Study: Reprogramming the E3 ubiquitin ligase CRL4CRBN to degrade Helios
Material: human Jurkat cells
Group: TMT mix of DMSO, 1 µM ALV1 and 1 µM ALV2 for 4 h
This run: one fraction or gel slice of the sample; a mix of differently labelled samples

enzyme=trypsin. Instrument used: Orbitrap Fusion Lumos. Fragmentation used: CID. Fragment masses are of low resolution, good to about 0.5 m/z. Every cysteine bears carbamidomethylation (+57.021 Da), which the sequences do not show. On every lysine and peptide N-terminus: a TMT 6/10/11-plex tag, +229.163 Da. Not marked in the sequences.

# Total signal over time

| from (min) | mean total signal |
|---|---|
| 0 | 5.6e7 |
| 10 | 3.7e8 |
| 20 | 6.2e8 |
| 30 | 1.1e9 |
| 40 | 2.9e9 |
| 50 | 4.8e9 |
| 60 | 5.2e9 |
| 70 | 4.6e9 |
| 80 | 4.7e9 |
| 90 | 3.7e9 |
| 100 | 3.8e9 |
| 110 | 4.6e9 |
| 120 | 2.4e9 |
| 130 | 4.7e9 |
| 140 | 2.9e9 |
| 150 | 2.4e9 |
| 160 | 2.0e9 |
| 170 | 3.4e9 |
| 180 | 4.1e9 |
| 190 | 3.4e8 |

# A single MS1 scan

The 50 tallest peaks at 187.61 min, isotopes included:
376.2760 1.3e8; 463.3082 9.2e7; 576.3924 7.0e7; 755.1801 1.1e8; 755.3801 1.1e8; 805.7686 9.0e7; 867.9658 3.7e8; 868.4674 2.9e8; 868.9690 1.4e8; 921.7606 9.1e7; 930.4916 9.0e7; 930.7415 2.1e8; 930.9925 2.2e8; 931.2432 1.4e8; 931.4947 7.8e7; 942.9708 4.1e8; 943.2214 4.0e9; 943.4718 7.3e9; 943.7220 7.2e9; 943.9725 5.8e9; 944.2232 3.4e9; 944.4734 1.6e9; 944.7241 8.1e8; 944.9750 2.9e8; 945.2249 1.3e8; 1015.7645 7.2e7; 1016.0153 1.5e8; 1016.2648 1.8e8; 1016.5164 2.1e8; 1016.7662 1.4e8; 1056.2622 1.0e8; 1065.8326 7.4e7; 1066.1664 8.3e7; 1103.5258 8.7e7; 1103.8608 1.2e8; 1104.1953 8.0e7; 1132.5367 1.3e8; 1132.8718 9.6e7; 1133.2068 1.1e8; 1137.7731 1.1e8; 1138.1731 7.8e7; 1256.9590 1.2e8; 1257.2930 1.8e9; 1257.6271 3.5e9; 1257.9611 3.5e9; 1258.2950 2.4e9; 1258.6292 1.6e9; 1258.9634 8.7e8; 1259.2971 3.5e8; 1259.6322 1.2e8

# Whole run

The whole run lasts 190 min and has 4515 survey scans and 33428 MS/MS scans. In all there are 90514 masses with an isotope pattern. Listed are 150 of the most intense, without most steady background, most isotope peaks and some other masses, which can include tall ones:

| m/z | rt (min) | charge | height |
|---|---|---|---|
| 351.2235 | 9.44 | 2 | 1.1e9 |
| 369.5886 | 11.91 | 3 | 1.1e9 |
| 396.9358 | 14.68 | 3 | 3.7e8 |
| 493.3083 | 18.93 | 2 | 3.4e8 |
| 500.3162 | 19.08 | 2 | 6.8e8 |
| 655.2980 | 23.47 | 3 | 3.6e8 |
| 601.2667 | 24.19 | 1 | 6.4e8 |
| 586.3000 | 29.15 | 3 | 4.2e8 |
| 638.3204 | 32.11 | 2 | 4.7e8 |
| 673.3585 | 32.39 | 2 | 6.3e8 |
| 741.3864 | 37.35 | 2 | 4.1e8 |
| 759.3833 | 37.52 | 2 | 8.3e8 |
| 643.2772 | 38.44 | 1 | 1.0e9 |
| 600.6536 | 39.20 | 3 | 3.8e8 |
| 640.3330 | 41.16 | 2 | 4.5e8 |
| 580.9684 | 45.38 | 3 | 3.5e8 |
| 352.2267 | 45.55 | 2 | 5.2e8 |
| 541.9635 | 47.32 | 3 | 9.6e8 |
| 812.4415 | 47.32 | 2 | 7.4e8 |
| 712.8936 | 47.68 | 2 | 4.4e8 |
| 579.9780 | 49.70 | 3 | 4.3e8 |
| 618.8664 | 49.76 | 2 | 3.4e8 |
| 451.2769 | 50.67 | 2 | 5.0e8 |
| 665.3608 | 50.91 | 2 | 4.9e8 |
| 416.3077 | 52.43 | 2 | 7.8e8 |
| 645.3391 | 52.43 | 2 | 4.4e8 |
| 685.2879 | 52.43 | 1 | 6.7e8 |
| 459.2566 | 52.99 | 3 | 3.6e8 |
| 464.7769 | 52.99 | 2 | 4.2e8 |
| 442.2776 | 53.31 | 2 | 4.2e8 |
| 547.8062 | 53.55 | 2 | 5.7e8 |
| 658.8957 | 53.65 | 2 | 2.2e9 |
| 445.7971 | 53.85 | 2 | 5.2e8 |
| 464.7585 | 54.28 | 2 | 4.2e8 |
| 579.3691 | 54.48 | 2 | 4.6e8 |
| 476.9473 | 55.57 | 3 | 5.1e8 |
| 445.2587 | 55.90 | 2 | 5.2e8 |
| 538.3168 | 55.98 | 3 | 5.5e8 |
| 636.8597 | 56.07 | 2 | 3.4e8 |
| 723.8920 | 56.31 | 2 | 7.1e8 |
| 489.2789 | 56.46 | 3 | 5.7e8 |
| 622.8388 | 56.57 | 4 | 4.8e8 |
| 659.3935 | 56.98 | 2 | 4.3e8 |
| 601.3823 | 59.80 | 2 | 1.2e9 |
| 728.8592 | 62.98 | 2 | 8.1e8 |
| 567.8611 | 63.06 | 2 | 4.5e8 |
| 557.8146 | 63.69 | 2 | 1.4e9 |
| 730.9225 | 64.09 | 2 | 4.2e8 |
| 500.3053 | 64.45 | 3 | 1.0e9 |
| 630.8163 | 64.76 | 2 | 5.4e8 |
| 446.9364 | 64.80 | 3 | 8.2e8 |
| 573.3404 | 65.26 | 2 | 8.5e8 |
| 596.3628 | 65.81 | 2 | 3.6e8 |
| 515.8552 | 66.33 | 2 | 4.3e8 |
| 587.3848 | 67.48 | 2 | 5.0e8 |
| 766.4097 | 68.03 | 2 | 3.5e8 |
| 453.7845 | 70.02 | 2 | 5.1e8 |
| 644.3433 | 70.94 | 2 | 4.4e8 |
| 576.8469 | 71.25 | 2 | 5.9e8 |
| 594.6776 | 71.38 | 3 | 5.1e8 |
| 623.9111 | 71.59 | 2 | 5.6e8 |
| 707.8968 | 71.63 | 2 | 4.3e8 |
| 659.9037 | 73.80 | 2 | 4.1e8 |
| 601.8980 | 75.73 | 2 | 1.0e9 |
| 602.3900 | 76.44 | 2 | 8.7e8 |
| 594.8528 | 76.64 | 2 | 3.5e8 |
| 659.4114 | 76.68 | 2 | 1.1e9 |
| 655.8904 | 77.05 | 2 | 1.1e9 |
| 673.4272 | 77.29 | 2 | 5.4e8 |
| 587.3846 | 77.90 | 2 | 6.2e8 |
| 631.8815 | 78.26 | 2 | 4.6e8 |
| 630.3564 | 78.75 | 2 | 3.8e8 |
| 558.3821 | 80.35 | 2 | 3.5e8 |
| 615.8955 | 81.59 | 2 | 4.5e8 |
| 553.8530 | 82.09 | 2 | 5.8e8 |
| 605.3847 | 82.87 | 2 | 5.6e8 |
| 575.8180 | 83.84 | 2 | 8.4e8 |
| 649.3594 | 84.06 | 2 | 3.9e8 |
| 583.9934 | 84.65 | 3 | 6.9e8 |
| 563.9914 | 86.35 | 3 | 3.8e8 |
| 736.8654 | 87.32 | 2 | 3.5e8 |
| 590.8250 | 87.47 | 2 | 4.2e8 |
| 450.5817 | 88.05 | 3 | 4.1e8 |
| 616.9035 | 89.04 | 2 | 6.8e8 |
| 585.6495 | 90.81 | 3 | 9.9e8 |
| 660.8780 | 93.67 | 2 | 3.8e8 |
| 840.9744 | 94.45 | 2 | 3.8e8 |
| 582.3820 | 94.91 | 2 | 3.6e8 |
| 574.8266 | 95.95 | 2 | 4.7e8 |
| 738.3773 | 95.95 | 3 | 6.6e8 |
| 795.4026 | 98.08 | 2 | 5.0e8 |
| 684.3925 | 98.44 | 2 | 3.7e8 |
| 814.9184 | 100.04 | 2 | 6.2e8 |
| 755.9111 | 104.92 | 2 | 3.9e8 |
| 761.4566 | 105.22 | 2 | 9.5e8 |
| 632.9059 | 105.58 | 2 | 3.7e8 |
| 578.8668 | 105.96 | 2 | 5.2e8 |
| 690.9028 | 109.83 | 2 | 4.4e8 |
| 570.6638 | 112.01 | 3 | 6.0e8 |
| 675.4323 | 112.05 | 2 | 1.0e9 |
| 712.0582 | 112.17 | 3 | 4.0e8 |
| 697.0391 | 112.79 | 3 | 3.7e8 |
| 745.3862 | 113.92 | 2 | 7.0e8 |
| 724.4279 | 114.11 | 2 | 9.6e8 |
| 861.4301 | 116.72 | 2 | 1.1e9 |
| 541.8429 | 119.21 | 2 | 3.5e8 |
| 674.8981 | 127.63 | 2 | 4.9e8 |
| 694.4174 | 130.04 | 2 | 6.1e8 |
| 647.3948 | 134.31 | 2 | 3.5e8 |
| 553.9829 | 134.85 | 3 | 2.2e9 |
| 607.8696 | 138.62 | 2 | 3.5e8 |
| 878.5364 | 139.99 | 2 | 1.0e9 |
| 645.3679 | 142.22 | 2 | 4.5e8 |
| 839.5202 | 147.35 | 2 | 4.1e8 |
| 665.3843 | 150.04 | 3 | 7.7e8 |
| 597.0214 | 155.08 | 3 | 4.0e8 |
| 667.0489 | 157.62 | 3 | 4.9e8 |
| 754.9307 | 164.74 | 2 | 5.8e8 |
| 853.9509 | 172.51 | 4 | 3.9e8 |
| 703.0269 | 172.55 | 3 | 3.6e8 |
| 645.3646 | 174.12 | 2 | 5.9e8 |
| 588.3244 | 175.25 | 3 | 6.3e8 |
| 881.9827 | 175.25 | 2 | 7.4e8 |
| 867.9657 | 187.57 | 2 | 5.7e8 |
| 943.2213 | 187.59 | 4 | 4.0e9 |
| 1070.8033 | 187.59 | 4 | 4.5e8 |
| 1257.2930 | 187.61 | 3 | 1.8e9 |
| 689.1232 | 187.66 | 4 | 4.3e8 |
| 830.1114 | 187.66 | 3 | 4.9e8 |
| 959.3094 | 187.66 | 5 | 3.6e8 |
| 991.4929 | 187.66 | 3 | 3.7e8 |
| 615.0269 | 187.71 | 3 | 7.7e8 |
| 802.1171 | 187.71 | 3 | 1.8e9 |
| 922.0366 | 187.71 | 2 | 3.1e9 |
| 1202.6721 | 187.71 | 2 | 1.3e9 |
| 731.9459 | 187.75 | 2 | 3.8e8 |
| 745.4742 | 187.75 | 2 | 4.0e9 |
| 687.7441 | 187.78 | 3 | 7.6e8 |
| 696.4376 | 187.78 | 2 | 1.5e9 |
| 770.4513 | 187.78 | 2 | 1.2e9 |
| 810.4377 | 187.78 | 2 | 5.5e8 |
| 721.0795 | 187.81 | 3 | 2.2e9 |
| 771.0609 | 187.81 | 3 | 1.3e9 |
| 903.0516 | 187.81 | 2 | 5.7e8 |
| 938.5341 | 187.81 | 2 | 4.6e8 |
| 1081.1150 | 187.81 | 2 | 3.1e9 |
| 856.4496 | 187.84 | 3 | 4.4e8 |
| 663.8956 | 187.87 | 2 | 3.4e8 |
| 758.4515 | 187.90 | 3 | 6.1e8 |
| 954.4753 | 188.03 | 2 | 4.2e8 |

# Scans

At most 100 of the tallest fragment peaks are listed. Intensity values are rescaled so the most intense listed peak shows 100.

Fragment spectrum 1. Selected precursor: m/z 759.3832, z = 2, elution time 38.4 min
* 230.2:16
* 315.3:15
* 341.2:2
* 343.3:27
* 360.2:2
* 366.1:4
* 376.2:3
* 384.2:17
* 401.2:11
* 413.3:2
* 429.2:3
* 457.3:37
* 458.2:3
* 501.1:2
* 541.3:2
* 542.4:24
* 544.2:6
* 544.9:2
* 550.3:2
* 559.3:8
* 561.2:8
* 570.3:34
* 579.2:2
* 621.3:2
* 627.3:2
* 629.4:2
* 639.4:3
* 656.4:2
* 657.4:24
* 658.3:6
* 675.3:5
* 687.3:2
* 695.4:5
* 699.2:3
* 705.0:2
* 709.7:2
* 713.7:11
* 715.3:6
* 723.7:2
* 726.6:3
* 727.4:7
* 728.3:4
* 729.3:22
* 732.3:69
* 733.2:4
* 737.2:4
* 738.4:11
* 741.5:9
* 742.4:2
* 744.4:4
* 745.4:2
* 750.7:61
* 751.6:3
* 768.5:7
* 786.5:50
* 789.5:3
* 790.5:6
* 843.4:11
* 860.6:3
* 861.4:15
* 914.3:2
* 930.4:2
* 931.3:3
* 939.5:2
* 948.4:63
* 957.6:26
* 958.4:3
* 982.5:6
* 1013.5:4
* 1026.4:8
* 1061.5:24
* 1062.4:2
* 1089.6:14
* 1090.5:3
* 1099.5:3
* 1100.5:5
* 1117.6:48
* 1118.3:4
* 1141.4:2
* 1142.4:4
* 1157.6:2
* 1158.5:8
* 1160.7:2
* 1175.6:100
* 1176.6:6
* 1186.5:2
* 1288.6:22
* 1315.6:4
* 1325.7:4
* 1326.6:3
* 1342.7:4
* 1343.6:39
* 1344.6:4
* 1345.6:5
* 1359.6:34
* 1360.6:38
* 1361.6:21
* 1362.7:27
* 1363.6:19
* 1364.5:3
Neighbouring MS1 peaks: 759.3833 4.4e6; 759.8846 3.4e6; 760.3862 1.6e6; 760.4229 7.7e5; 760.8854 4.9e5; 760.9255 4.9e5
Peptide call: INISEGNCPER
Assignment confidence: 99%
Assigned peaks: y10 at 1175.6 | y6 at 732.3 | y8 at 948.4 | precursor-H2O^2 at 750.7 | b5 at 786.5 | b8 at 1117.6 | b10 at 1343.6 | b2 at 457.3 | b3 at 570.3 | b1 at 343.3 | b7 at 957.6 | y9 at 1061.5 | a3 at 542.4 | b4 at 657.4 | y3-NH3 at 384.2 | a1 at 315.3 | y7 at 861.4 | a8 at 1089.6 | y3 at 401.2 | b6 at 843.4 | y10-NH3 at 1158.5 | y4 at 561.2 | b5-H2O at 768.5 | y4-NH3 at 544.2 | y10 isotope at 1176.6 | y6-NH3 at 715.3 | b8-NH3 at 1100.5 | y5 at 675.3 | b10-H2O at 1325.7 | y6 isotope at 733.2 | b10 isotope at 1344.6 | a10 at 1315.6 | a2 at 429.2 | b7 isotope at 958.4 | b4-H2O at 639.4 | y8-NH3 at 931.3 | b8-H2O at 1099.5 | b2 isotope at 458.2 | y9 isotope at 1062.4 | y10-H2O at 1157.6 | y8-H2O at 930.4 | b7-H2O at 939.5

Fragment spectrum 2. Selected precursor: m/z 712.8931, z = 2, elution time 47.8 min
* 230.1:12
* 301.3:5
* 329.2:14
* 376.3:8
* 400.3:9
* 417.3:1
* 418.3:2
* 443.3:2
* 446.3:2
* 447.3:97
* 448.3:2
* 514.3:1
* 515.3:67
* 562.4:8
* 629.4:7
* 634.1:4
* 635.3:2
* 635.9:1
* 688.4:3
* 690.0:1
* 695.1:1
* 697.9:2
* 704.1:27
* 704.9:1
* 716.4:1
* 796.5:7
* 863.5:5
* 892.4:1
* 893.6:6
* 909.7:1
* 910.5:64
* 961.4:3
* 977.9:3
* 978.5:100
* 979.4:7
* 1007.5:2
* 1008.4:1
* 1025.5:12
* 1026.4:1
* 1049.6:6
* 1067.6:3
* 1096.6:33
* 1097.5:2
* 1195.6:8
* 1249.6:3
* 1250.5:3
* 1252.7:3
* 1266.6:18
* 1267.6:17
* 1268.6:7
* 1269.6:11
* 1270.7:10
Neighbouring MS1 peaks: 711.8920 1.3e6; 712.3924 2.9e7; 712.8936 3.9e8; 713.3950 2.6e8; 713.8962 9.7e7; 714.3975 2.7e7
Peptide call: VADNSFDAK
Assignment confidence: 99%
Assigned peaks: b7 at 978.5 | y2 at 447.3 | b3 at 515.3 | y6 at 910.5 | y8 at 1096.6 | precursor-H2O^2 at 704.1 | b1 at 329.2 | y7 at 1025.5 | b2 at 400.3 | y1 at 376.3 | y3 at 562.4 | b4 at 629.4 | y5 at 796.5 | b7 isotope at 979.4 | b8 at 1049.6 | y6-NH3 at 893.6 | b6 at 863.5 | a1 at 301.3 | b7-NH3 at 961.4 | a5 at 688.4 | y2 isotope at 448.3 | y8 isotope at 1097.5 | y7-H2O at 1007.5 | y6-H2O at 892.4 | y7 isotope at 1026.4

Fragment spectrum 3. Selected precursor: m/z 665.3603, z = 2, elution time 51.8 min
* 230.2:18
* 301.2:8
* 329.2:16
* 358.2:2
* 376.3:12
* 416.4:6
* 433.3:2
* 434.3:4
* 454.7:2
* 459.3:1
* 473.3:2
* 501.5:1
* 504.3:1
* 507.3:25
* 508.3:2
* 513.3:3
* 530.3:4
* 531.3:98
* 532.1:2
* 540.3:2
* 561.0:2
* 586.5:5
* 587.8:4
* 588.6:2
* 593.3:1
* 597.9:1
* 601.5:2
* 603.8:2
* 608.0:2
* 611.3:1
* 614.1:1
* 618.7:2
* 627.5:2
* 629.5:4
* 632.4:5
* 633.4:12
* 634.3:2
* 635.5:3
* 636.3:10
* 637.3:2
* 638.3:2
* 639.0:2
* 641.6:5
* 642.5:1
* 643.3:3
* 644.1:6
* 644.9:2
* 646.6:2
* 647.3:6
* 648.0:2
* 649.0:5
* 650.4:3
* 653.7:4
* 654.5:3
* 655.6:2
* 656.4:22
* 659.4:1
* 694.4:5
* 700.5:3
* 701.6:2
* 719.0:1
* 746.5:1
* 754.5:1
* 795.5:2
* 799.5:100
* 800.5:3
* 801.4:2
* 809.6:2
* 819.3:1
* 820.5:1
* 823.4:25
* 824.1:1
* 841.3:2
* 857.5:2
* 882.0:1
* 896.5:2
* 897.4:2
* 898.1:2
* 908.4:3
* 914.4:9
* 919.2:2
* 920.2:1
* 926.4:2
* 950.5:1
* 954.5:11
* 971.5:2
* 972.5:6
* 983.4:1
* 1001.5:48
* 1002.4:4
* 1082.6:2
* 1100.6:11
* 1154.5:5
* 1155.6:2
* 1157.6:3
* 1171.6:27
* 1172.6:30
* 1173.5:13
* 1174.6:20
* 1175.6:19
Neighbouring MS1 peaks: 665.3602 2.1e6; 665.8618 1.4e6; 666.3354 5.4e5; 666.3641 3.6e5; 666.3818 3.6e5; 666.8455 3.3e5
Peptide call: VSDYEMK
Assignment confidence: 99%
Assigned peaks: y4 at 799.5 | b3 at 531.3 | y6 at 1001.5 | y2 at 507.3 | b5 at 823.4 | precursor-H2O^2 at 656.4 | b1 at 329.2 | y1 at 376.3 | b6 at 954.5 | y3 at 636.3 | y5 at 914.4 | a1 at 301.2 | b2 at 416.4 | b4 at 694.4 | y6 isotope at 1002.4 | b3-H2O at 513.3 | y4 isotope at 800.5 | y5-H2O at 896.5 | a5 at 795.5 | y3 isotope at 637.3 | y2 isotope at 508.3 | b3 isotope at 532.1

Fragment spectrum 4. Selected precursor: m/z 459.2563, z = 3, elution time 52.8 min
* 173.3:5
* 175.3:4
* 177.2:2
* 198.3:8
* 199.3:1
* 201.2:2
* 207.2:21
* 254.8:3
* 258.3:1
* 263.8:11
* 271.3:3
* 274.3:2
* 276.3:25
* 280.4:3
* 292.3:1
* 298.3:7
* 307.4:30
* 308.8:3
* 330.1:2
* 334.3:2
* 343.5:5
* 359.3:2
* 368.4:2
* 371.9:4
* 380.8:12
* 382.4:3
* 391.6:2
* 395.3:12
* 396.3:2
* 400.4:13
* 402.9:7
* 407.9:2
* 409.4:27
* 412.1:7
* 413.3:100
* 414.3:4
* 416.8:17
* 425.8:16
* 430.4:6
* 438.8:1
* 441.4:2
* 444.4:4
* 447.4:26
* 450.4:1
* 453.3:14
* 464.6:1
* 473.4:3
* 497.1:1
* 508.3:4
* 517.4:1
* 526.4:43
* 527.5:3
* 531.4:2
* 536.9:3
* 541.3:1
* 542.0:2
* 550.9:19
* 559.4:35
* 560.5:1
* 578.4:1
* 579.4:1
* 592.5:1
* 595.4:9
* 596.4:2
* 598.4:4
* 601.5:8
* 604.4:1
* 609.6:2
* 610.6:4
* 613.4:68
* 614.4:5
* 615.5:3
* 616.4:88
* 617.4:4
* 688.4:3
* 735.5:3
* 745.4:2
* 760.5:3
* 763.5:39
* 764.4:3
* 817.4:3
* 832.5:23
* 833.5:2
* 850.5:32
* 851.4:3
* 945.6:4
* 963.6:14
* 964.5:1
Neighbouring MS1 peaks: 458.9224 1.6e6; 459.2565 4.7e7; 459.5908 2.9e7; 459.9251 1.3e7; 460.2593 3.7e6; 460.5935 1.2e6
Peptide call: LSEGFSIHTR
Assignment confidence: 99%
Assigned peaks: y3 at 413.3 | b4 at 616.4 | y5 at 613.4 | y4 at 526.4 | b5 at 763.5 | b3 at 559.4 | b6 at 850.5 | y5^2 at 307.4 | y7^2 at 409.4 | y2 at 276.3 | b6-H2O at 832.5 | y3^2 at 207.2 | b8^2 at 550.9 | b6-H2O^2 at 416.8 | b6^2 at 425.8 | precursor-H2O^3 at 453.3 | b7 at 963.6 | y7-H2O^2 at 400.4 | y3-H2O at 395.3 | y6^2 at 380.8 | y4^2 at 263.8 | y5-H2O at 595.4 | b9^2 at 601.5 | b2 at 430.4 | y5 isotope at 614.4 | b1 at 343.5 | b7-H2O at 945.6 | b4 isotope at 617.4 | y3 isotope at 414.3 | y1 at 175.3 | b4-H2O at 598.4 | y6 at 760.5 | b5 isotope at 764.4 | b6 isotope at 851.4 | b5^2 at 382.4 | y7 at 817.4 | y4 isotope at 527.5 | b5-H2O at 745.4 | y5-H2O isotope at 596.4 | b6-H2O isotope at 833.5 | y3-H2O isotope at 396.3 | b7 isotope at 964.5 | b3 isotope at 560.5

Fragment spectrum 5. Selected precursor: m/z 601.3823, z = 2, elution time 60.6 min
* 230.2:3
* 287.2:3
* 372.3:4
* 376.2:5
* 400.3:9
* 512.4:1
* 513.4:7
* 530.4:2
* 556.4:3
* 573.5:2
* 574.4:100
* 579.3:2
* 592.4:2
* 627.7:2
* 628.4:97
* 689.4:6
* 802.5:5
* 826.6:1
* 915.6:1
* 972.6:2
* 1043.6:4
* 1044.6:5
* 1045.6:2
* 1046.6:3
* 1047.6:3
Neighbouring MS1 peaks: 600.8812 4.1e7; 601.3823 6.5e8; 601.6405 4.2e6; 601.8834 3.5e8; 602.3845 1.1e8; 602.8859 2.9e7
Peptide call: GIIDPTK
Assignment confidence: 99%
Assigned peaks: y3 at 574.4 | b4 at 628.4 | b2 at 400.3 | b3 at 513.4 | y4 at 689.4 | y1 at 376.2 | y5 at 802.5 | a2 at 372.3 | y3-H2O at 556.4 | b1 at 287.2 | y6 at 915.6 | b6 at 826.6

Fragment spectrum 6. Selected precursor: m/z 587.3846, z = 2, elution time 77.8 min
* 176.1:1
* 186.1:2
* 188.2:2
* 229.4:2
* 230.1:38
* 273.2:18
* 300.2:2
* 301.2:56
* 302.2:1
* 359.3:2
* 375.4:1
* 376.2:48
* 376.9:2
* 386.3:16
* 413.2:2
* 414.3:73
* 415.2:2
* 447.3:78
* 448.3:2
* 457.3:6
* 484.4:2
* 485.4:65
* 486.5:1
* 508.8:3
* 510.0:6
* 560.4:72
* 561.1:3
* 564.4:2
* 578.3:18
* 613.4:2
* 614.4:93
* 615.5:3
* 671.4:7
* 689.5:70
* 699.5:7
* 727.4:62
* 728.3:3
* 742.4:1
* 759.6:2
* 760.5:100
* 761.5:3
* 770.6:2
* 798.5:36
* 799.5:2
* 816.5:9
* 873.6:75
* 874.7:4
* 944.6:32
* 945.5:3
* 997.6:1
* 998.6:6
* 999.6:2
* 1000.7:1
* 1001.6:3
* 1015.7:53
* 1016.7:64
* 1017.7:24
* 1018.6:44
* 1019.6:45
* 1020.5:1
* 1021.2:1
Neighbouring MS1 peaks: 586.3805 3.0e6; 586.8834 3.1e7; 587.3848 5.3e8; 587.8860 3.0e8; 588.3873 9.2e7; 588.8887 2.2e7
Peptide call: ALAEIAK
Assignment confidence: 90%
Lower-ranked matches: ALAELAK (prob. 5%)
These differ only by I and L, which have the same mass.
Assigned peaks for the first candidate: y5 at 760.5 | b4 at 614.4 | y2 at 447.3 | y6 at 873.6 | b2 at 414.3 | y3 at 560.4 | y4 at 689.5 | b3 at 485.4 | b5 at 727.4 | b1 at 301.2 | y1 at 376.2 | b6 at 798.5 | a1 at 273.2 | precursor-H2O^2 at 578.3 | a2 at 386.3 | a5 at 699.5 | y4-H2O at 671.4 | a3 at 457.3 | y6 isotope at 874.7 | b5 isotope at 728.3 | y5 isotope at 761.5 | b4 isotope at 615.5 | b2 isotope at 415.2 | b6 isotope at 799.5 | y2 isotope at 448.3 | b3 isotope at 486.5

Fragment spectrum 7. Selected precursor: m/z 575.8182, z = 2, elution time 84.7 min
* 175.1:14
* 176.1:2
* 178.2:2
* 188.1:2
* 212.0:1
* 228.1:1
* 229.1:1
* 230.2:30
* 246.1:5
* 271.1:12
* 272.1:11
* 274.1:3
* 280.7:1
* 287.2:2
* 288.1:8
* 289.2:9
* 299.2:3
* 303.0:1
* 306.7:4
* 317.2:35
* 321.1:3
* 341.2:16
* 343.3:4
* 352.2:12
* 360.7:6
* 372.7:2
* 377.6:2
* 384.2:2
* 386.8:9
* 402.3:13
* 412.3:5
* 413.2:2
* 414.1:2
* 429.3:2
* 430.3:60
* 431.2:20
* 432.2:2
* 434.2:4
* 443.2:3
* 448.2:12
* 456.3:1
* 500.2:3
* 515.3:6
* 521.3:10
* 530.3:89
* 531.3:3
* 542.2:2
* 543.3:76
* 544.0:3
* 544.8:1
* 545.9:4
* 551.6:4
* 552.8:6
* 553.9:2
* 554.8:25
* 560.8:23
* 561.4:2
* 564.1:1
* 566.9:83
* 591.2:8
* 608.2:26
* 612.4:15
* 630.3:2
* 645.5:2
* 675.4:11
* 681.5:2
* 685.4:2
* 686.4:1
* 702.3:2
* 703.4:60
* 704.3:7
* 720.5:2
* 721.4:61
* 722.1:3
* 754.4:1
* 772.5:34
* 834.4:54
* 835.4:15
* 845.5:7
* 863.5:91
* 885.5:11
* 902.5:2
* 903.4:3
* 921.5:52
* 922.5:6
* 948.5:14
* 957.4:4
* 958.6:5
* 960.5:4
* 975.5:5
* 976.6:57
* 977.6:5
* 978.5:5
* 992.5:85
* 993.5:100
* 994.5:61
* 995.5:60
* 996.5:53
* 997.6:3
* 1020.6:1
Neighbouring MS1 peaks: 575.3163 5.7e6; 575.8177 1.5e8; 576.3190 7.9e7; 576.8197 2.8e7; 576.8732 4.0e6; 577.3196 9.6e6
Peptide call: SILCCLR
Assignment confidence: 99%
Assigned peaks: b5 at 863.5 | precursor-H2O^2 at 566.9 | b3 at 543.3 | y5 at 721.4 | b2 at 430.3 | b4 at 703.4 | b6 at 976.6 | y6 at 834.4 | b1 at 317.2 | y4 at 608.2 | y6 isotope at 835.4 | y1 at 175.1 | a6 at 948.5 | a2 at 402.3 | y2-NH3 at 271.1 | y3 at 448.2 | a4 at 675.4 | a1 at 289.2 | y4-NH3 at 591.2 | y2 at 288.1 | b5-H2O at 845.5 | a3 at 515.3 | b2-H2O at 412.3 | b6 isotope at 977.6 | b6-H2O at 958.6 | b4-H2O at 685.4

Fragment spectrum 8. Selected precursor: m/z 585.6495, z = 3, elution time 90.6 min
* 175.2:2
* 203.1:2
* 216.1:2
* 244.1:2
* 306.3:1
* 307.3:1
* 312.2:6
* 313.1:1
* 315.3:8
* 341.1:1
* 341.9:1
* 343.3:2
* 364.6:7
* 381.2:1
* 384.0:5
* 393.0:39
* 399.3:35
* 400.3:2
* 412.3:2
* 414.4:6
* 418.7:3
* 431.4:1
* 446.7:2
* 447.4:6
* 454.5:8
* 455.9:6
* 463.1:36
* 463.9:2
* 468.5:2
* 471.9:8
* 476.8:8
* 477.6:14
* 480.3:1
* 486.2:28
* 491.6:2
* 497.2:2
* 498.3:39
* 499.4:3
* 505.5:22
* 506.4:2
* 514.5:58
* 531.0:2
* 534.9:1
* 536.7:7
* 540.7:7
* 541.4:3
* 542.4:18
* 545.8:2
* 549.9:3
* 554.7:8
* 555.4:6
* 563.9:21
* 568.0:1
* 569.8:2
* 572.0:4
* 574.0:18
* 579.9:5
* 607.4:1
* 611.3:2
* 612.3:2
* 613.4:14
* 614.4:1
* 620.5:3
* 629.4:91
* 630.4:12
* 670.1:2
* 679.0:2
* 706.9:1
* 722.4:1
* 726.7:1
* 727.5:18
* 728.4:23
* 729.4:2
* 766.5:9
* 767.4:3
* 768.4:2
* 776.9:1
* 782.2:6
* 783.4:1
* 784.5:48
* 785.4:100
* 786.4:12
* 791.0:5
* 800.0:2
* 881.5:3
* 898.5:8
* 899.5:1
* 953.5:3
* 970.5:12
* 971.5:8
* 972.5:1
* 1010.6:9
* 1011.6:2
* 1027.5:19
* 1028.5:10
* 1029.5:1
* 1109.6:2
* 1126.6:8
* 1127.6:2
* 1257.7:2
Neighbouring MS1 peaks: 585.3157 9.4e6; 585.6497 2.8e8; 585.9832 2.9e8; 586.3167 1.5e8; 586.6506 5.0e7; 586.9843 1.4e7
Peptide call: LAQANGWGVMVSHR
Assignment confidence: 99%
Assigned peaks: y7 at 785.4 | y5 at 629.4 | b8^2 or a3 at 514.5 | b6 at 784.5 | y7^2 or b6^2 at 393.0 | y4 at 498.3 | y3 at 399.3 | y8^2 or b7^2 at 486.2 | y6 at 728.4 | b8-H2O^2 at 505.5 | b9^2 at 563.9 | b8 at 1027.5 | b5 at 727.5 | b3 at 542.4 | b4 at 613.4 | b7 at 970.5 | y7 isotope at 786.4 | y5 isotope at 630.4 | y9-H2O or b8-NH3 at 1010.6 | b6-H2O at 766.5 | y13^3 at 471.9 | b7-H2O^2 at 476.8 | y5^2 or a1 at 315.3 | b9 at 1126.6 | b2 at 414.4 | y2 at 312.2 | b13^2 at 791.0 | y10^2 at 572.0 | y4 isotope at 499.4 | b10-H2O^2 at 620.5 | b1 at 343.3 | y6 isotope at 729.4 | b11^2 at 679.0 | b9-NH3 at 1109.6 | y5-H2O at 611.3 | b9 isotope at 1127.6 | y3 isotope at 400.3 | b4 isotope at 614.4

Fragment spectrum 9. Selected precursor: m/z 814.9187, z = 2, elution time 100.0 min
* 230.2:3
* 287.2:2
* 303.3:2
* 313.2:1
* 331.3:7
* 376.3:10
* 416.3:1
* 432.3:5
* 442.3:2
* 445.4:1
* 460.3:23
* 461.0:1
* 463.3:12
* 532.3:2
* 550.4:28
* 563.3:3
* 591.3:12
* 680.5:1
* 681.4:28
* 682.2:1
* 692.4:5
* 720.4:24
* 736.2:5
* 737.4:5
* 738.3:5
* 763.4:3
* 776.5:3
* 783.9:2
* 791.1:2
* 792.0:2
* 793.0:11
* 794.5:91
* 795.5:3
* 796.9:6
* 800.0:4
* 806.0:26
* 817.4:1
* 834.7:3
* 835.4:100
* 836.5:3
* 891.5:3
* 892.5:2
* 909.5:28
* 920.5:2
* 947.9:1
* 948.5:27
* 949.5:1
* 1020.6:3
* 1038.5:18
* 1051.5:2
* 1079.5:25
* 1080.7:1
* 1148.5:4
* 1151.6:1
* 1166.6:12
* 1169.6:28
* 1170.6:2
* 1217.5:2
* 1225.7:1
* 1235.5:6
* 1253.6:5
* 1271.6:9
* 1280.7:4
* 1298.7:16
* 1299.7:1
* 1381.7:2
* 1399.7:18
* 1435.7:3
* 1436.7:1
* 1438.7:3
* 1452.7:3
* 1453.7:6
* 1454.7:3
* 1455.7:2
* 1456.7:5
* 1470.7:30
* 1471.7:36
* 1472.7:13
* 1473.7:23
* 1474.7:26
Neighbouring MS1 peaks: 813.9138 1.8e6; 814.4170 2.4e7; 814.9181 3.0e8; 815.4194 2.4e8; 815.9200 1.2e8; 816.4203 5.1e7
Peptide call: TEMEDLMSSK
Assignment confidence: 99%
Assigned peaks: b5 at 835.4 | y5 at 794.5 | y3 at 550.4 | y8 at 1169.6 | y4 at 681.4 | y6 at 909.5 | b6 at 948.5 | precursor-H2O^2 at 806.0 | b7 at 1079.5 | b4 at 720.4 | b2 at 460.3 | y7 at 1038.5 | y9 at 1298.7 | b8 at 1166.6 | y2 at 463.3 | b3 at 591.3 | y1 at 376.3 | b1 at 331.3 | b9-H2O at 1235.5 | b9 at 1253.6 | a2 at 432.3 | a4 at 692.4 | b8-H2O at 1148.5 | y9-H2O at 1280.7 | a3 at 563.3 | y6-H2O at 891.5 | b5 isotope at 836.5 | y7-H2O at 1020.6 | y5 isotope at 795.5 | y5-H2O at 776.5 | a7 at 1051.5 | a1 at 303.3 | y8 isotope at 1170.6 | b2-H2O at 442.3 | b6 isotope at 949.5 | b5-H2O at 817.4 | b7 isotope at 1080.7 | y9 isotope at 1299.7

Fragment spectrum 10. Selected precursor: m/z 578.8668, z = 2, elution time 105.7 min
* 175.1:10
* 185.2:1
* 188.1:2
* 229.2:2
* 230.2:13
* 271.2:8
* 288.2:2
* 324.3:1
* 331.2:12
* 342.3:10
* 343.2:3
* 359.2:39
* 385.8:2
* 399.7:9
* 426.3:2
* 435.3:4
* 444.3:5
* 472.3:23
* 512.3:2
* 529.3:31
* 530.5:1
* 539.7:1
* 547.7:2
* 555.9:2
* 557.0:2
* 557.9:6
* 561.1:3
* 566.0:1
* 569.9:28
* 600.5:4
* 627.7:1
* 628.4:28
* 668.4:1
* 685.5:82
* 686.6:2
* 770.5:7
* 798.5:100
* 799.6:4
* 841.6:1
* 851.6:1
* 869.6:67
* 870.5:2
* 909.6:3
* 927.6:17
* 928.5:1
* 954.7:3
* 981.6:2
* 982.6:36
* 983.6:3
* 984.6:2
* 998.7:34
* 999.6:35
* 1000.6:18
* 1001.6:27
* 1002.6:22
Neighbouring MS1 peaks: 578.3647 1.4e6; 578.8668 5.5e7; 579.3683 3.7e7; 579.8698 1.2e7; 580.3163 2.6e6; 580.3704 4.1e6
Peptide call: ELGVGIALR
Assignment confidence: 99%
Assigned peaks: y8 at 798.5 | y7 at 685.5 | b7 at 869.6 | y3 or b1 at 359.2 | b8 at 982.6 | y5 or b3 at 529.3 | precursor-H2O^2 at 569.9 | y6 or b4 at 628.4 | b2 or y4 at 472.3 | a1 at 331.2 | y1 at 175.1 | y3-NH3 at 342.3 | y8^2 at 399.7 | y2-NH3 at 271.2 | a6 at 770.5 | a2 at 444.3 | a4 at 600.5 | y8 isotope at 799.6 | a8 at 954.7 | b8 isotope at 983.6 | y2 at 288.2 | b7 isotope at 870.5 | y7 isotope at 686.6 | b7-H2O at 851.6

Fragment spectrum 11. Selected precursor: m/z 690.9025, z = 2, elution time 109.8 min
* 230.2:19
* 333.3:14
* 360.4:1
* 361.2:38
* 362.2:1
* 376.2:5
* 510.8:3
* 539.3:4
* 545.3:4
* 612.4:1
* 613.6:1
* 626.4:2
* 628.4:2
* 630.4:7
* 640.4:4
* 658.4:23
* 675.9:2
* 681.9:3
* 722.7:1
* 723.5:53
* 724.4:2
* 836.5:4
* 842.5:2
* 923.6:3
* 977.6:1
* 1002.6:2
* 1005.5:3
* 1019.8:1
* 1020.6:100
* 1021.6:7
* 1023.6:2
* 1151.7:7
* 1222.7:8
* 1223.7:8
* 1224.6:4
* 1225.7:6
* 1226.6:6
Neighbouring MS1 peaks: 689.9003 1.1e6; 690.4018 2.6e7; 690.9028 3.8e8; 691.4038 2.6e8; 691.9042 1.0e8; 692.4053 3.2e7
Peptide call: MPSLPSYK
Assignment confidence: 99%
Assigned peaks: y7 at 1020.6 | y4 at 723.5 | b1 at 361.2 | b4 at 658.4 | a1 at 333.3 | y7 isotope at 1021.6 | a4 at 630.4 | y1 at 376.2 | b3 at 545.3 | y5 at 836.5 | y2 at 539.3 | b4-H2O at 640.4 | y7^2 at 510.8 | y6 at 923.6 | b7 at 1005.5 | precursor-H2O^2 at 681.9 | b6 at 842.5 | y3 at 626.4 | y4 isotope at 724.4 | y7-H2O at 1002.6 | b1 isotope at 362.2

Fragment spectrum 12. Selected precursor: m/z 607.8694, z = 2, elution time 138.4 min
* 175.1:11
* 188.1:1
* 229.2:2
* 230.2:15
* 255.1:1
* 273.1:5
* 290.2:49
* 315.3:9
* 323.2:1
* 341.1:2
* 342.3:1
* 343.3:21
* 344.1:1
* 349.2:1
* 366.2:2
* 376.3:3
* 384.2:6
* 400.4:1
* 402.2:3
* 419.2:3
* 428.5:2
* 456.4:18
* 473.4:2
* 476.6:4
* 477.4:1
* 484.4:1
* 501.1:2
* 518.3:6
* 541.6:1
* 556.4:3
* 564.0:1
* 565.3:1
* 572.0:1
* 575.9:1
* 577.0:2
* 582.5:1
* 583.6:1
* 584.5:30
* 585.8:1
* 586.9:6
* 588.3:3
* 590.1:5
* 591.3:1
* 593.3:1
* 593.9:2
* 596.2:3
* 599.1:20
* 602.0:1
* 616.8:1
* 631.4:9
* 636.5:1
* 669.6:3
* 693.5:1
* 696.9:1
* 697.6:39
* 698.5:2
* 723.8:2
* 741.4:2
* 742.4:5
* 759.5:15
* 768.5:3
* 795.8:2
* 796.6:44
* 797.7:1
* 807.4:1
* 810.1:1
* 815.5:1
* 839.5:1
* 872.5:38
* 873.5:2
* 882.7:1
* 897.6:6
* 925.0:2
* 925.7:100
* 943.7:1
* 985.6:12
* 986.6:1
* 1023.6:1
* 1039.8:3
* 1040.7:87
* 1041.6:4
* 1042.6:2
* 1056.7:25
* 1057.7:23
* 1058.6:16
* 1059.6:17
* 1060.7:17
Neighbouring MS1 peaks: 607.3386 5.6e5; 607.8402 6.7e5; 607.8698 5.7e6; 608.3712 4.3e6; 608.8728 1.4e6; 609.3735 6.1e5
Peptide call: LLQLVEDR
Assignment confidence: 99%
Assigned peaks: b6 at 925.7 | b7 at 1040.7 | y2 at 290.2 | b5 at 796.6 | b4 at 697.6 | y7 at 872.5 | b3 at 584.5 | b1 at 343.3 | precursor-H2O^2 at 599.1 | b2 at 456.4 | y6 at 759.5 | y1 at 175.1 | y5 at 631.4 | a1 at 315.3 | y4 at 518.3 | a6 at 897.6 | y2-NH3 at 273.1 | y6-NH3 at 742.4 | b7 isotope at 1041.6 | y3 at 419.2 | y3-NH3 at 402.2 | a5 at 768.5 | a4 at 669.6 | a3 at 556.4 | y6-H2O at 741.4 | a2 at 428.5 | b4 isotope at 698.5 | y7 isotope at 873.5 | b5 isotope at 797.7

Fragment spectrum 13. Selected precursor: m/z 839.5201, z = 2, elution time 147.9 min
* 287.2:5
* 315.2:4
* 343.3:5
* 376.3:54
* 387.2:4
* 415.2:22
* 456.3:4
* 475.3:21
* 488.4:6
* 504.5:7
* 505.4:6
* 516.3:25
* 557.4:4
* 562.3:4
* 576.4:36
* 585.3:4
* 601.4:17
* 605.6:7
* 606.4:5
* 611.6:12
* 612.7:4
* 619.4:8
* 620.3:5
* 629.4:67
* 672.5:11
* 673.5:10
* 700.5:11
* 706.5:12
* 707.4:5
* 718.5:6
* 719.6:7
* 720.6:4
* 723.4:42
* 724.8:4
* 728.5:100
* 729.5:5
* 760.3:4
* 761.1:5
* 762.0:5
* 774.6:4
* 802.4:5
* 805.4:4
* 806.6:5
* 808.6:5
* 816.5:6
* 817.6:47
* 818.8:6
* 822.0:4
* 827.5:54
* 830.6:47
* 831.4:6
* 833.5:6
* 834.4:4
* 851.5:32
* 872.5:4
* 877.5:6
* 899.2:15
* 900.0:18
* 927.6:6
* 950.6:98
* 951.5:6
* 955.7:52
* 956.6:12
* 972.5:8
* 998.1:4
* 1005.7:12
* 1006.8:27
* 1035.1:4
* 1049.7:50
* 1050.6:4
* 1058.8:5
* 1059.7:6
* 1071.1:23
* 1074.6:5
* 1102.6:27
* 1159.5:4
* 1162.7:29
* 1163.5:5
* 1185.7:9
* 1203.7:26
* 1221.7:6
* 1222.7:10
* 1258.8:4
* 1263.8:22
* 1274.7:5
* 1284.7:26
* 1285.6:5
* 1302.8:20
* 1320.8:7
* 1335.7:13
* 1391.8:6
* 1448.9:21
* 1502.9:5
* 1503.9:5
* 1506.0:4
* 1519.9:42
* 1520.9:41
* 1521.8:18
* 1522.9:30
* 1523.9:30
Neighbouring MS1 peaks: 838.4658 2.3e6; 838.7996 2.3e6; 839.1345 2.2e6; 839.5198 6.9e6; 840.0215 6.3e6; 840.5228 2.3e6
Peptide call: GQTLVVQFTVK
Assignment confidence: 99%
Assigned peaks: b5 at 728.5 | y6 at 950.6 | b4 at 629.4 | b6 at 827.5 | y1 at 376.3 | b7 at 955.7 | y7 at 1049.7 | precursor-H2O^2 at 830.6 | y4 at 723.4 | y3 at 576.4 | y5 at 851.5 | y8 at 1162.7 | b8 at 1102.6 | b9 at 1203.7 | b10-H2O at 1284.7 | b3 at 516.3 | y9 at 1263.8 | b2 at 415.2 | y2 at 475.3 | b10 at 1302.8 | a4 at 601.4 | b7 isotope at 956.6 | y4-NH3 at 706.5 | a5 at 700.5 | b9-H2O at 1185.7 | a3 at 488.4 | y6 isotope at 951.5 | y5-H2O at 833.5 | y10 at 1391.8 | a7 at 927.6 | a8 at 1074.6 | b5 isotope at 729.5 | b10-H2O isotope at 1285.6 | b1 at 287.2 | y4-NH3 isotope at 707.4 | a2 at 387.2 | y7 isotope at 1050.6

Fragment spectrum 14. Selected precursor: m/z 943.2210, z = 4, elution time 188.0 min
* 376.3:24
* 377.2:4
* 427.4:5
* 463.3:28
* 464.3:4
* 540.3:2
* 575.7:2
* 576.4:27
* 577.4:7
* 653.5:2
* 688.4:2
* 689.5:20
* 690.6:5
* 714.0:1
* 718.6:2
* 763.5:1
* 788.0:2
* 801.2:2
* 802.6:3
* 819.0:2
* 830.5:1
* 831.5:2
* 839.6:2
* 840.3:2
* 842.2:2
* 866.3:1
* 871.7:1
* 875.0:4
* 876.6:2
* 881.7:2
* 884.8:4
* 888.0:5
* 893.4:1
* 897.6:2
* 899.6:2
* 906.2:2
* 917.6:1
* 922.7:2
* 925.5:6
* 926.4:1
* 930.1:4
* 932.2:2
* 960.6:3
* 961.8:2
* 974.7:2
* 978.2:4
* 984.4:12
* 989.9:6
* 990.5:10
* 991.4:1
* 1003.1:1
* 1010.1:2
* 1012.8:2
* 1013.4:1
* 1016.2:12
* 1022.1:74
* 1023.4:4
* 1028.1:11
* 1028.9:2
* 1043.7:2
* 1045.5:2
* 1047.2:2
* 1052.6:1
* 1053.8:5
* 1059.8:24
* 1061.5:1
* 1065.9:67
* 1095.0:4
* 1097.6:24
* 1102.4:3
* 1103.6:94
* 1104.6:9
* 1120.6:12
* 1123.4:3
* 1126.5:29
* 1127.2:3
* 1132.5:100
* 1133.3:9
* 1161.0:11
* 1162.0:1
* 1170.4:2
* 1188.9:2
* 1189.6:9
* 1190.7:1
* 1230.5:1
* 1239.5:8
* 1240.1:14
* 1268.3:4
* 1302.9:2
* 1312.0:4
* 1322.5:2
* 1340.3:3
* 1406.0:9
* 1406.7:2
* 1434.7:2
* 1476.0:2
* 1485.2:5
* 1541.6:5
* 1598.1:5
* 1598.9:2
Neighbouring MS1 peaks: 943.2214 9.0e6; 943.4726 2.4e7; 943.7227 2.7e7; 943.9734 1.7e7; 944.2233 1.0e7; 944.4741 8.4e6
Peptide call: EAESCDCLQGFQLTHSLGGGTGSGMGTLLISK
Assignment confidence: 65%
Lower-ranked matches: EAESCDCLQGFQLTHSLGGGTGSGMGTLLLSK (prob. 35%)
These differ only by I and L, which have the same mass.
Assigned peaks for the first candidate: b18^2 at 1132.5 | b17^2 at 1103.6 | y2 at 463.3 | y3 at 576.4 | y1 at 376.3 | y4 at 689.5 | b19^2 at 1161.0 | b25^2 at 1406.0 | b21^2 at 1239.5 | y3 isotope at 577.4 | y4 isotope at 690.6 | b28^2 at 1541.6 | b22^2 at 1268.3 | y2 isotope at 464.3 | y1 isotope at 377.2 | b24^2 at 1340.3 | y5 at 802.6 | y7 at 960.6 | b9 at 1322.5

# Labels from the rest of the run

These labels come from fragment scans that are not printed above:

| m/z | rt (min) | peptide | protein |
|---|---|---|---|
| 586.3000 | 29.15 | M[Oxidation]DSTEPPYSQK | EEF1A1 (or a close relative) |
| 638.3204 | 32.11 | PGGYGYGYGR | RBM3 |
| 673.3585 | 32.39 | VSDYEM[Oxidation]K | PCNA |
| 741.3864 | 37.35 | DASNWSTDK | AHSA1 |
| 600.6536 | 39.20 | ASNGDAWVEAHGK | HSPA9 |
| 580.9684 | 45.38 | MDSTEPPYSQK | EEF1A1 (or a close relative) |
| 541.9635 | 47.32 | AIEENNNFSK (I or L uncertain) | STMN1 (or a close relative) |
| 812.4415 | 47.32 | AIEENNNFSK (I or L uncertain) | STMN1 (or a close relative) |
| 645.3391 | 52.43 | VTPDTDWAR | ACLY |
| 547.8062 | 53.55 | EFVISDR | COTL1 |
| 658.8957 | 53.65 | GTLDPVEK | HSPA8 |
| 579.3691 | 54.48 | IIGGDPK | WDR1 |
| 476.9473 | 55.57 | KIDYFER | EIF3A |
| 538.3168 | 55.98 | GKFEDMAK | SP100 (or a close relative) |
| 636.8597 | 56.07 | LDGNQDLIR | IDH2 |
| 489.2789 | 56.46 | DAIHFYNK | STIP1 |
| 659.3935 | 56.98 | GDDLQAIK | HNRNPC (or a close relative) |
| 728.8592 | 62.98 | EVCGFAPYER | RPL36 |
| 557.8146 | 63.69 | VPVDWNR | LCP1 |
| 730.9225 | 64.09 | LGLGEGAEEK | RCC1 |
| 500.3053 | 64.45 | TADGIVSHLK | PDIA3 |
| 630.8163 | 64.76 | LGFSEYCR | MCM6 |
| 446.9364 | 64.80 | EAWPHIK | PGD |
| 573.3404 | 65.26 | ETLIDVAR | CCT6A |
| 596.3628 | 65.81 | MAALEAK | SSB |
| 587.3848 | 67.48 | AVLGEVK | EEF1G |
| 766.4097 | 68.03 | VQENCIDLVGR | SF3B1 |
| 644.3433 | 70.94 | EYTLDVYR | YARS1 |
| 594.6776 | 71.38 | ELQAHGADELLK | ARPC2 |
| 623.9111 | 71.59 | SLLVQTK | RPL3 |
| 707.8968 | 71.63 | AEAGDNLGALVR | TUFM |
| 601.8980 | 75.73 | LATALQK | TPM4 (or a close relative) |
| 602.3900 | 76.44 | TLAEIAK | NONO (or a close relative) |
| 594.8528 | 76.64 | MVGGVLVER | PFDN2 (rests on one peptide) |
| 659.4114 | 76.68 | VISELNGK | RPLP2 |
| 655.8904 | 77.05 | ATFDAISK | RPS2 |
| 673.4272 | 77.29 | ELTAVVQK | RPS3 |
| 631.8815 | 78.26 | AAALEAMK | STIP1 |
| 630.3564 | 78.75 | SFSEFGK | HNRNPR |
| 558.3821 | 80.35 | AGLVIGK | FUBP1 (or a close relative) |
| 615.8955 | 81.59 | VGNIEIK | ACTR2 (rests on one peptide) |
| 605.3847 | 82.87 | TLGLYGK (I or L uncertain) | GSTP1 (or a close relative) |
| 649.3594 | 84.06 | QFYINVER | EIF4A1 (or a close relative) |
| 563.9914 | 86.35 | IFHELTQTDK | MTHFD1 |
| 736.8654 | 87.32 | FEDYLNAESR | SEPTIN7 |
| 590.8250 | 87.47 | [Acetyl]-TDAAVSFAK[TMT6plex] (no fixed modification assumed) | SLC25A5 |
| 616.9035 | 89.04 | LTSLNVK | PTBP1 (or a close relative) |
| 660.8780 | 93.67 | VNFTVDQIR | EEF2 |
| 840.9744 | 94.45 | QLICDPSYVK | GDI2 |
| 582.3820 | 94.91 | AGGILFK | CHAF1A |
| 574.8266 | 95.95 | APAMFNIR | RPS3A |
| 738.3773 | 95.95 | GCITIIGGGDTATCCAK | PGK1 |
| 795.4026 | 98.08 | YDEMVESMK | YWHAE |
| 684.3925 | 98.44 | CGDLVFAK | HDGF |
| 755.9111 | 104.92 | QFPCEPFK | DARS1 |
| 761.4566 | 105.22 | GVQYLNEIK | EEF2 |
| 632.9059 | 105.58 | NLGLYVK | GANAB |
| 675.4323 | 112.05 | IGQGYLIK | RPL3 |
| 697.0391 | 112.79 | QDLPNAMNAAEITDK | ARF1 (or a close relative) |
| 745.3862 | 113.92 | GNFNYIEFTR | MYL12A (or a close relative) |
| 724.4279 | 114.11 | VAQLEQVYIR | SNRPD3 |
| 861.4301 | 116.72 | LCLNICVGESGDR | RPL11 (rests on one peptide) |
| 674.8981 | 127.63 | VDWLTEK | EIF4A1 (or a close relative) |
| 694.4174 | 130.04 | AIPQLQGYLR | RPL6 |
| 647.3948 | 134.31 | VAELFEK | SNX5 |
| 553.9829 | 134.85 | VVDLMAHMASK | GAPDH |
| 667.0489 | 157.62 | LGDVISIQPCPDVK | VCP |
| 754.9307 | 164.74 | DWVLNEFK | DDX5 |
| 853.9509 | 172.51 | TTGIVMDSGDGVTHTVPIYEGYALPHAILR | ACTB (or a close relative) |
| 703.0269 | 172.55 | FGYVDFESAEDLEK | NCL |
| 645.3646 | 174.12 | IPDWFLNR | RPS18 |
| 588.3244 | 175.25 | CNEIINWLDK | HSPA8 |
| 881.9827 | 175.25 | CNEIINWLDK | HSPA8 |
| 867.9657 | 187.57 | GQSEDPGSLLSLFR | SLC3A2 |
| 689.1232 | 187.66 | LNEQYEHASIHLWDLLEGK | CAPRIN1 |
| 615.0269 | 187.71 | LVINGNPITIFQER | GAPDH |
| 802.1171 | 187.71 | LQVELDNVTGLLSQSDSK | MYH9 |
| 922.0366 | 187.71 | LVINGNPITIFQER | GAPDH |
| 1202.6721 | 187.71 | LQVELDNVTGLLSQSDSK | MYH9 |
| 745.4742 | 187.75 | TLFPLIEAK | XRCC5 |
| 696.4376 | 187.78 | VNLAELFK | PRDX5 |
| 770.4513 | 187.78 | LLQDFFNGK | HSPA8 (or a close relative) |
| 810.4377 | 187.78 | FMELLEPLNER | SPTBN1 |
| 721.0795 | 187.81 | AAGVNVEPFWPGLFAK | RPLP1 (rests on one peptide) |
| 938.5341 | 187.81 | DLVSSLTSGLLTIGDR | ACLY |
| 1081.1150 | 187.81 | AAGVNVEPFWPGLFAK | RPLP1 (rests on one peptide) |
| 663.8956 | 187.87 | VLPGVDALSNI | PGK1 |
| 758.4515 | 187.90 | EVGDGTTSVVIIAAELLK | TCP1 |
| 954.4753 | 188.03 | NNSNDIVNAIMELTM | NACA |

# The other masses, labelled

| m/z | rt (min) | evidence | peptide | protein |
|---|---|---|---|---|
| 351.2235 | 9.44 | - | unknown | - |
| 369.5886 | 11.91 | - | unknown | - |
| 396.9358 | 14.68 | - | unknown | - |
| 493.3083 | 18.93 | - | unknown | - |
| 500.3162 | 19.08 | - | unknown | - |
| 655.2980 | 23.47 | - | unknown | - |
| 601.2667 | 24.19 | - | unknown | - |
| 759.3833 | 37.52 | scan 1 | INISEGNCPER | PCBP1 (or a close relative) |
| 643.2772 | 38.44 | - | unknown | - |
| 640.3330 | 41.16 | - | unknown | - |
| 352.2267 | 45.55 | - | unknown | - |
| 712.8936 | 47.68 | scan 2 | VADNSFDAK | NOLC1 |
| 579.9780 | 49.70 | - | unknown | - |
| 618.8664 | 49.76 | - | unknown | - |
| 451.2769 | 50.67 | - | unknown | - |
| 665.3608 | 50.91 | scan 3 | VSDYEMK | PCNA |
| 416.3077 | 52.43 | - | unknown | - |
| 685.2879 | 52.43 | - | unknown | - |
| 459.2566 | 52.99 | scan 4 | LSEGFSIHTR | PSMB1 |
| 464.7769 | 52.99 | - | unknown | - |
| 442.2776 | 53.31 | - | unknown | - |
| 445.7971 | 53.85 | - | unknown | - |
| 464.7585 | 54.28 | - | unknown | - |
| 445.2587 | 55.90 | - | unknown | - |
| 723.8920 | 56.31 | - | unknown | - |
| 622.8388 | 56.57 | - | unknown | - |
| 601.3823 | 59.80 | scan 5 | GIIDPTK | HSPD1 |
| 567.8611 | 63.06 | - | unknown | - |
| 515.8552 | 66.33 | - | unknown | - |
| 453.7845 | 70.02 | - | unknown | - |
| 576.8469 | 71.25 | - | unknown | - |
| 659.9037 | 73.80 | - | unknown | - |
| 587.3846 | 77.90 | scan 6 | ALAEIAK | SFPQ (or a close relative) |
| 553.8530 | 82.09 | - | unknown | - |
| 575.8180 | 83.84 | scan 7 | SILCCLR | PTGES3 |
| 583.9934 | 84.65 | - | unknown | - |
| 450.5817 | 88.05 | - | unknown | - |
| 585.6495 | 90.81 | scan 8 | LAQANGWGVMVSHR | ENO1 |
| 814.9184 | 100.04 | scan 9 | TEMEDLMSSK | MYH9 |
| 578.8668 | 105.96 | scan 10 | ELGVGIALR | FABP5 |
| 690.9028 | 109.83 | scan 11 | MPSLPSYK | TKT |
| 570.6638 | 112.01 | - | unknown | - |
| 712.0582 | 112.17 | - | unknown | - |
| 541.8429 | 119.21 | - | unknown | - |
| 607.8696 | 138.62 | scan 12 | LLQLVEDR | DDX5 |
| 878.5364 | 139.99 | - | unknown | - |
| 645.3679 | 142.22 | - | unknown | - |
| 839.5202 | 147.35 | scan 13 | GQTLVVQFTVK | CALR |
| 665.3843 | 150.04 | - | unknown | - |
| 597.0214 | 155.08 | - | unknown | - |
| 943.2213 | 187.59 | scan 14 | EAESCDCLQGFQLTHSLGGGTGSGMGTLLISK (I or L uncertain) | TUBB (or a close relative) |
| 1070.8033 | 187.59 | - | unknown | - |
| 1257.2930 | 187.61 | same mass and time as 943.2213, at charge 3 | EAESCDCLQGFQLTHSLGGGTGSGMGTLLISK (I or L uncertain) | TUBB (or a close relative) |
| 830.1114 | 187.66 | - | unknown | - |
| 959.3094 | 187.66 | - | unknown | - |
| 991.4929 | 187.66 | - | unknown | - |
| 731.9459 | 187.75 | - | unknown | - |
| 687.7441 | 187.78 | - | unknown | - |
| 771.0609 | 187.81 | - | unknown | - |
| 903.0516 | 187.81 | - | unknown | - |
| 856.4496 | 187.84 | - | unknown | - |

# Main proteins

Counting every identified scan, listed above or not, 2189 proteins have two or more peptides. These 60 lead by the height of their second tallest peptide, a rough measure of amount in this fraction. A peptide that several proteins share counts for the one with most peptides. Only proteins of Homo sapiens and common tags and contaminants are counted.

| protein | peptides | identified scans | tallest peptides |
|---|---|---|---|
| Glyceraldehyde-3-phosphate dehydrogenase (GAPDH, P04406) | 18 | 113 | 3.1e9 2.2e9 2.4e8 |
| Heat shock cognate 71 kDa protein (HSPA8, P11142) | 25 | 56 | 2.2e9 1.2e9 1.2e9 |
| Myosin-9 (MYH9, P35579) | 18 | 66 | 1.3e9 1.0e9 6.2e8 |
| Elongation factor 2 (EEF2, P13639) | 19 | 38 | 9.5e8 6.3e8 3.8e8 |
| T-complex protein 1 subunit alpha (TCP1, P17987) | 13 | 25 | 7.9e8 6.1e8 2.3e8 |
| Heat shock protein HSP 90-alpha (HSP90AA1, P07900) | 17 | 28 | 1.2e9 5.9e8 4.6e7 |
| 60 kDa heat shock protein, mitochondrial (HSPD1, P10809) | 9 | 12 | 1.2e9 5.8e8 1.9e7 |
| Large ribosomal subunit protein uL3 (RPL3, P39023) | 8 | 11 | 1.0e9 5.6e8 2.1e7 |
| Stress-induced-phosphoprotein 1 (STIP1, P31948) | 9 | 22 | 5.7e8 4.6e8 2.1e8 |
| ATP-citrate synthase (ACLY, P53396) | 7 | 8 | 4.6e8 4.4e8 4.0e7 |
| Actin, cytoplasmic 1 (ACTB, P60709) | 24 | 122 | 1.5e9 3.9e8 1.1e8 |
| Eukaryotic initiation factor 4A-I (EIF4A1, P60842) | 10 | 16 | 4.9e8 3.9e8 1.4e7 |
| Stress-70 protein, mitochondrial (HSPA9, P38646) | 9 | 18 | 7.0e8 3.8e8 1.6e8 |
| Nucleolin (NCL, P19338) | 13 | 19 | 6.9e8 3.6e8 5.8e6 |
| Probable ATP-dependent RNA helicase DDX5 (DDX5, P17844) | 7 | 11 | 5.8e8 3.5e8 1.5e7 |
| Inorganic pyrophosphatase (PPA1, Q15181) | 9 | 50 | 5.7e8 3.4e8 9.9e7 |
| Phosphoglycerate kinase 1 (PGK1, P00558) | 13 | 29 | 6.6e8 3.4e8 3.3e7 |
| Eukaryotic translation initiation factor 5A-1 (EIF5A, P63241) (or a close relative) | 4 | 6 | 5.2e8 3.4e8 2.8e7 |
| Rab GDP dissociation inhibitor beta (GDI2, P50395) | 5 | 22 | 3.8e8 3.2e8 7.1e7 |
| Proliferating cell nuclear antigen (PCNA, P12004) | 8 | 29 | 6.3e8 2.9e8 7.8e7 |
| Large ribosomal subunit protein eL36 (RPL36, Q9Y3U8) | 2 | 13 | 8.1e8 2.9e8 |
| Spectrin beta chain, non-erythrocytic 1 (SPTBN1, Q01082) | 23 | 63 | 5.5e8 2.8e8 2.3e8 |
| T-complex protein 1 subunit zeta (CCT6A, P40227) | 6 | 7 | 8.5e8 2.4e8 5.0e7 |
| Eukaryotic translation initiation factor 3 subunit C (EIF3C, Q99613) | 6 | 6 | 3.2e8 2.4e8 2.1e8 |
| 26S proteasome non-ATPase regulatory subunit 2 (PSMD2, Q13200) | 9 | 13 | 2.1e8 2.1e8 1.7e8 |
| ATP-dependent RNA helicase DDX3X (DDX3X, O00571) | 7 | 11 | 2.3e8 2.0e8 2.0e7 |
| Rho GDP-dissociation inhibitor 1 (ARHGDIA, P52565) | 3 | 6 | 2.3e8 2.0e8 8.7e6 |
| 6-phosphogluconate dehydrogenase, decarboxylating (PGD, P52209) | 8 | 19 | 8.2e8 1.9e8 5.0e6 |
| Activator of 90 kDa heat shock protein ATPase homolog 1 (AHSA1, O95433) | 8 | 14 | 4.1e8 1.9e8 5.4e7 |
| Lamin-B1 (LMNB1, P20700) | 10 | 22 | 1.1e9 1.8e8 3.0e7 |
| Lupus La protein (SSB, P05455) | 3 | 10 | 3.6e8 1.8e8 1.8e6 |
| Vacuolar protein sorting-associated protein 29 (VPS29, Q9UBQ0) | 2 | 2 | 2.4e8 1.8e8 |
| Tubulin beta chain (TUBB, P07437) | 21 | 74 | 4.0e9 1.7e8 2.5e7 |
| Stathmin (STMN1, P16949) | 5 | 16 | 7.4e8 1.7e8 5.2e7 |
| Heat shock protein 105 kDa (HSPH1, Q92598) | 9 | 15 | 5.0e8 1.7e8 1.7e8 |
| D-dopachrome decarboxylase (DDT, P30046) | 3 | 5 | 2.4e8 1.7e8 1.1e6 |
| eIF5-mimic protein 2 (BZW1, Q7L1Q6) | 3 | 5 | 1.8e8 1.7e8 1.1e7 |
| ADP-ribosylation factor 1 (ARF1, P84077) (or a close relative) | 3 | 41 | 3.7e8 1.5e8 4.1e6 |
| Elongation factor 1-alpha 1 (EEF1A1, P68104) (or a close relative) | 12 | 34 | 4.2e8 1.5e8 1.4e8 |
| Gamma-interferon-inducible protein 16 (IFI16, Q16666) | 7 | 15 | 1.6e8 1.5e8 5.4e7 |
| Splicing factor, proline- and glutamine-rich (SFPQ, P23246) | 7 | 11 | 6.2e8 1.5e8 1.2e7 |
| ATP synthase peripheral stalk subunit OSCP, mitochondrial (ATP5PO, P48047) | 5 | 9 | 2.2e8 1.5e8 1.3e7 |
| Proteasome activator complex subunit 1 (PSME1, Q06323) | 3 | 3 | 2.1e8 1.5e8 8.7e5 |
| Alpha-enolase (ENO1, P06733) | 17 | 48 | 9.9e8 1.4e8 1.2e8 |
| Plastin-2 (LCP1, P13796) | 18 | 33 | 1.4e9 1.4e8 1.1e8 |
| Filamin-A (FLNA, P21333) | 23 | 27 | 2.0e8 1.4e8 8.0e7 |
| Aspartate--tRNA ligase, cytoplasmic (DARS1, P14868) | 7 | 16 | 3.9e8 1.4e8 1.3e8 |
| Heterogeneous nuclear ribonucleoprotein R (HNRNPR, O43390) | 9 | 12 | 3.8e8 1.4e8 2.8e7 |
| Putative RNA-binding protein Luc7-like 2 (LUC7L2, Q9Y383) | 3 | 11 | 1.6e8 1.4e8 5.3e6 |
| Septin-2 (SEPTIN2, Q15019) | 5 | 10 | 2.1e8 1.4e8 9.4e6 |
| Histone acetyltransferase type B catalytic subunit (HAT1, O14929) | 5 | 8 | 1.7e8 1.4e8 1.2e7 |
| Small ribosomal subunit protein uS13 (RPS18, P62269) | 3 | 8 | 5.9e8 1.4e8 1.3e7 |
| Heterogeneous nuclear ribonucleoprotein M (HNRNPM, P52272) | 9 | 38 | 2.5e8 1.3e8 2.9e7 |
| DNA-dependent protein kinase catalytic subunit (PRKDC, P78527) | 16 | 22 | 2.2e8 1.3e8 8.6e7 |
| Albumin (ALB, P02769, Bos taurus), a common contaminant | 11 | 16 | 3.0e8 1.3e8 4.5e7 |
| Chromodomain-helicase-DNA-binding protein 4 (CHD4, Q14839) | 9 | 11 | 2.3e8 1.3e8 4.2e7 |
| Na(+)/H(+) exchange regulatory cofactor NHE-RF1 (NHERF1, O14745) | 6 | 11 | 1.4e8 1.3e8 3.1e7 |
| ADP/ATP translocase 2 (SLC25A5, P05141) | 2 | 3 | 4.2e8 1.3e8 |
| C-1-tetrahydrofolate synthase, cytoplasmic (MTHFD1, P11586) | 10 | 26 | 3.8e8 1.2e8 1.1e8 |
| Aminoacyl tRNA synthase complex-interacting multifunctional protein 2 (AIMP2, Q13155) | 4 | 14 | 1.7e8 1.2e8 9.6e7 |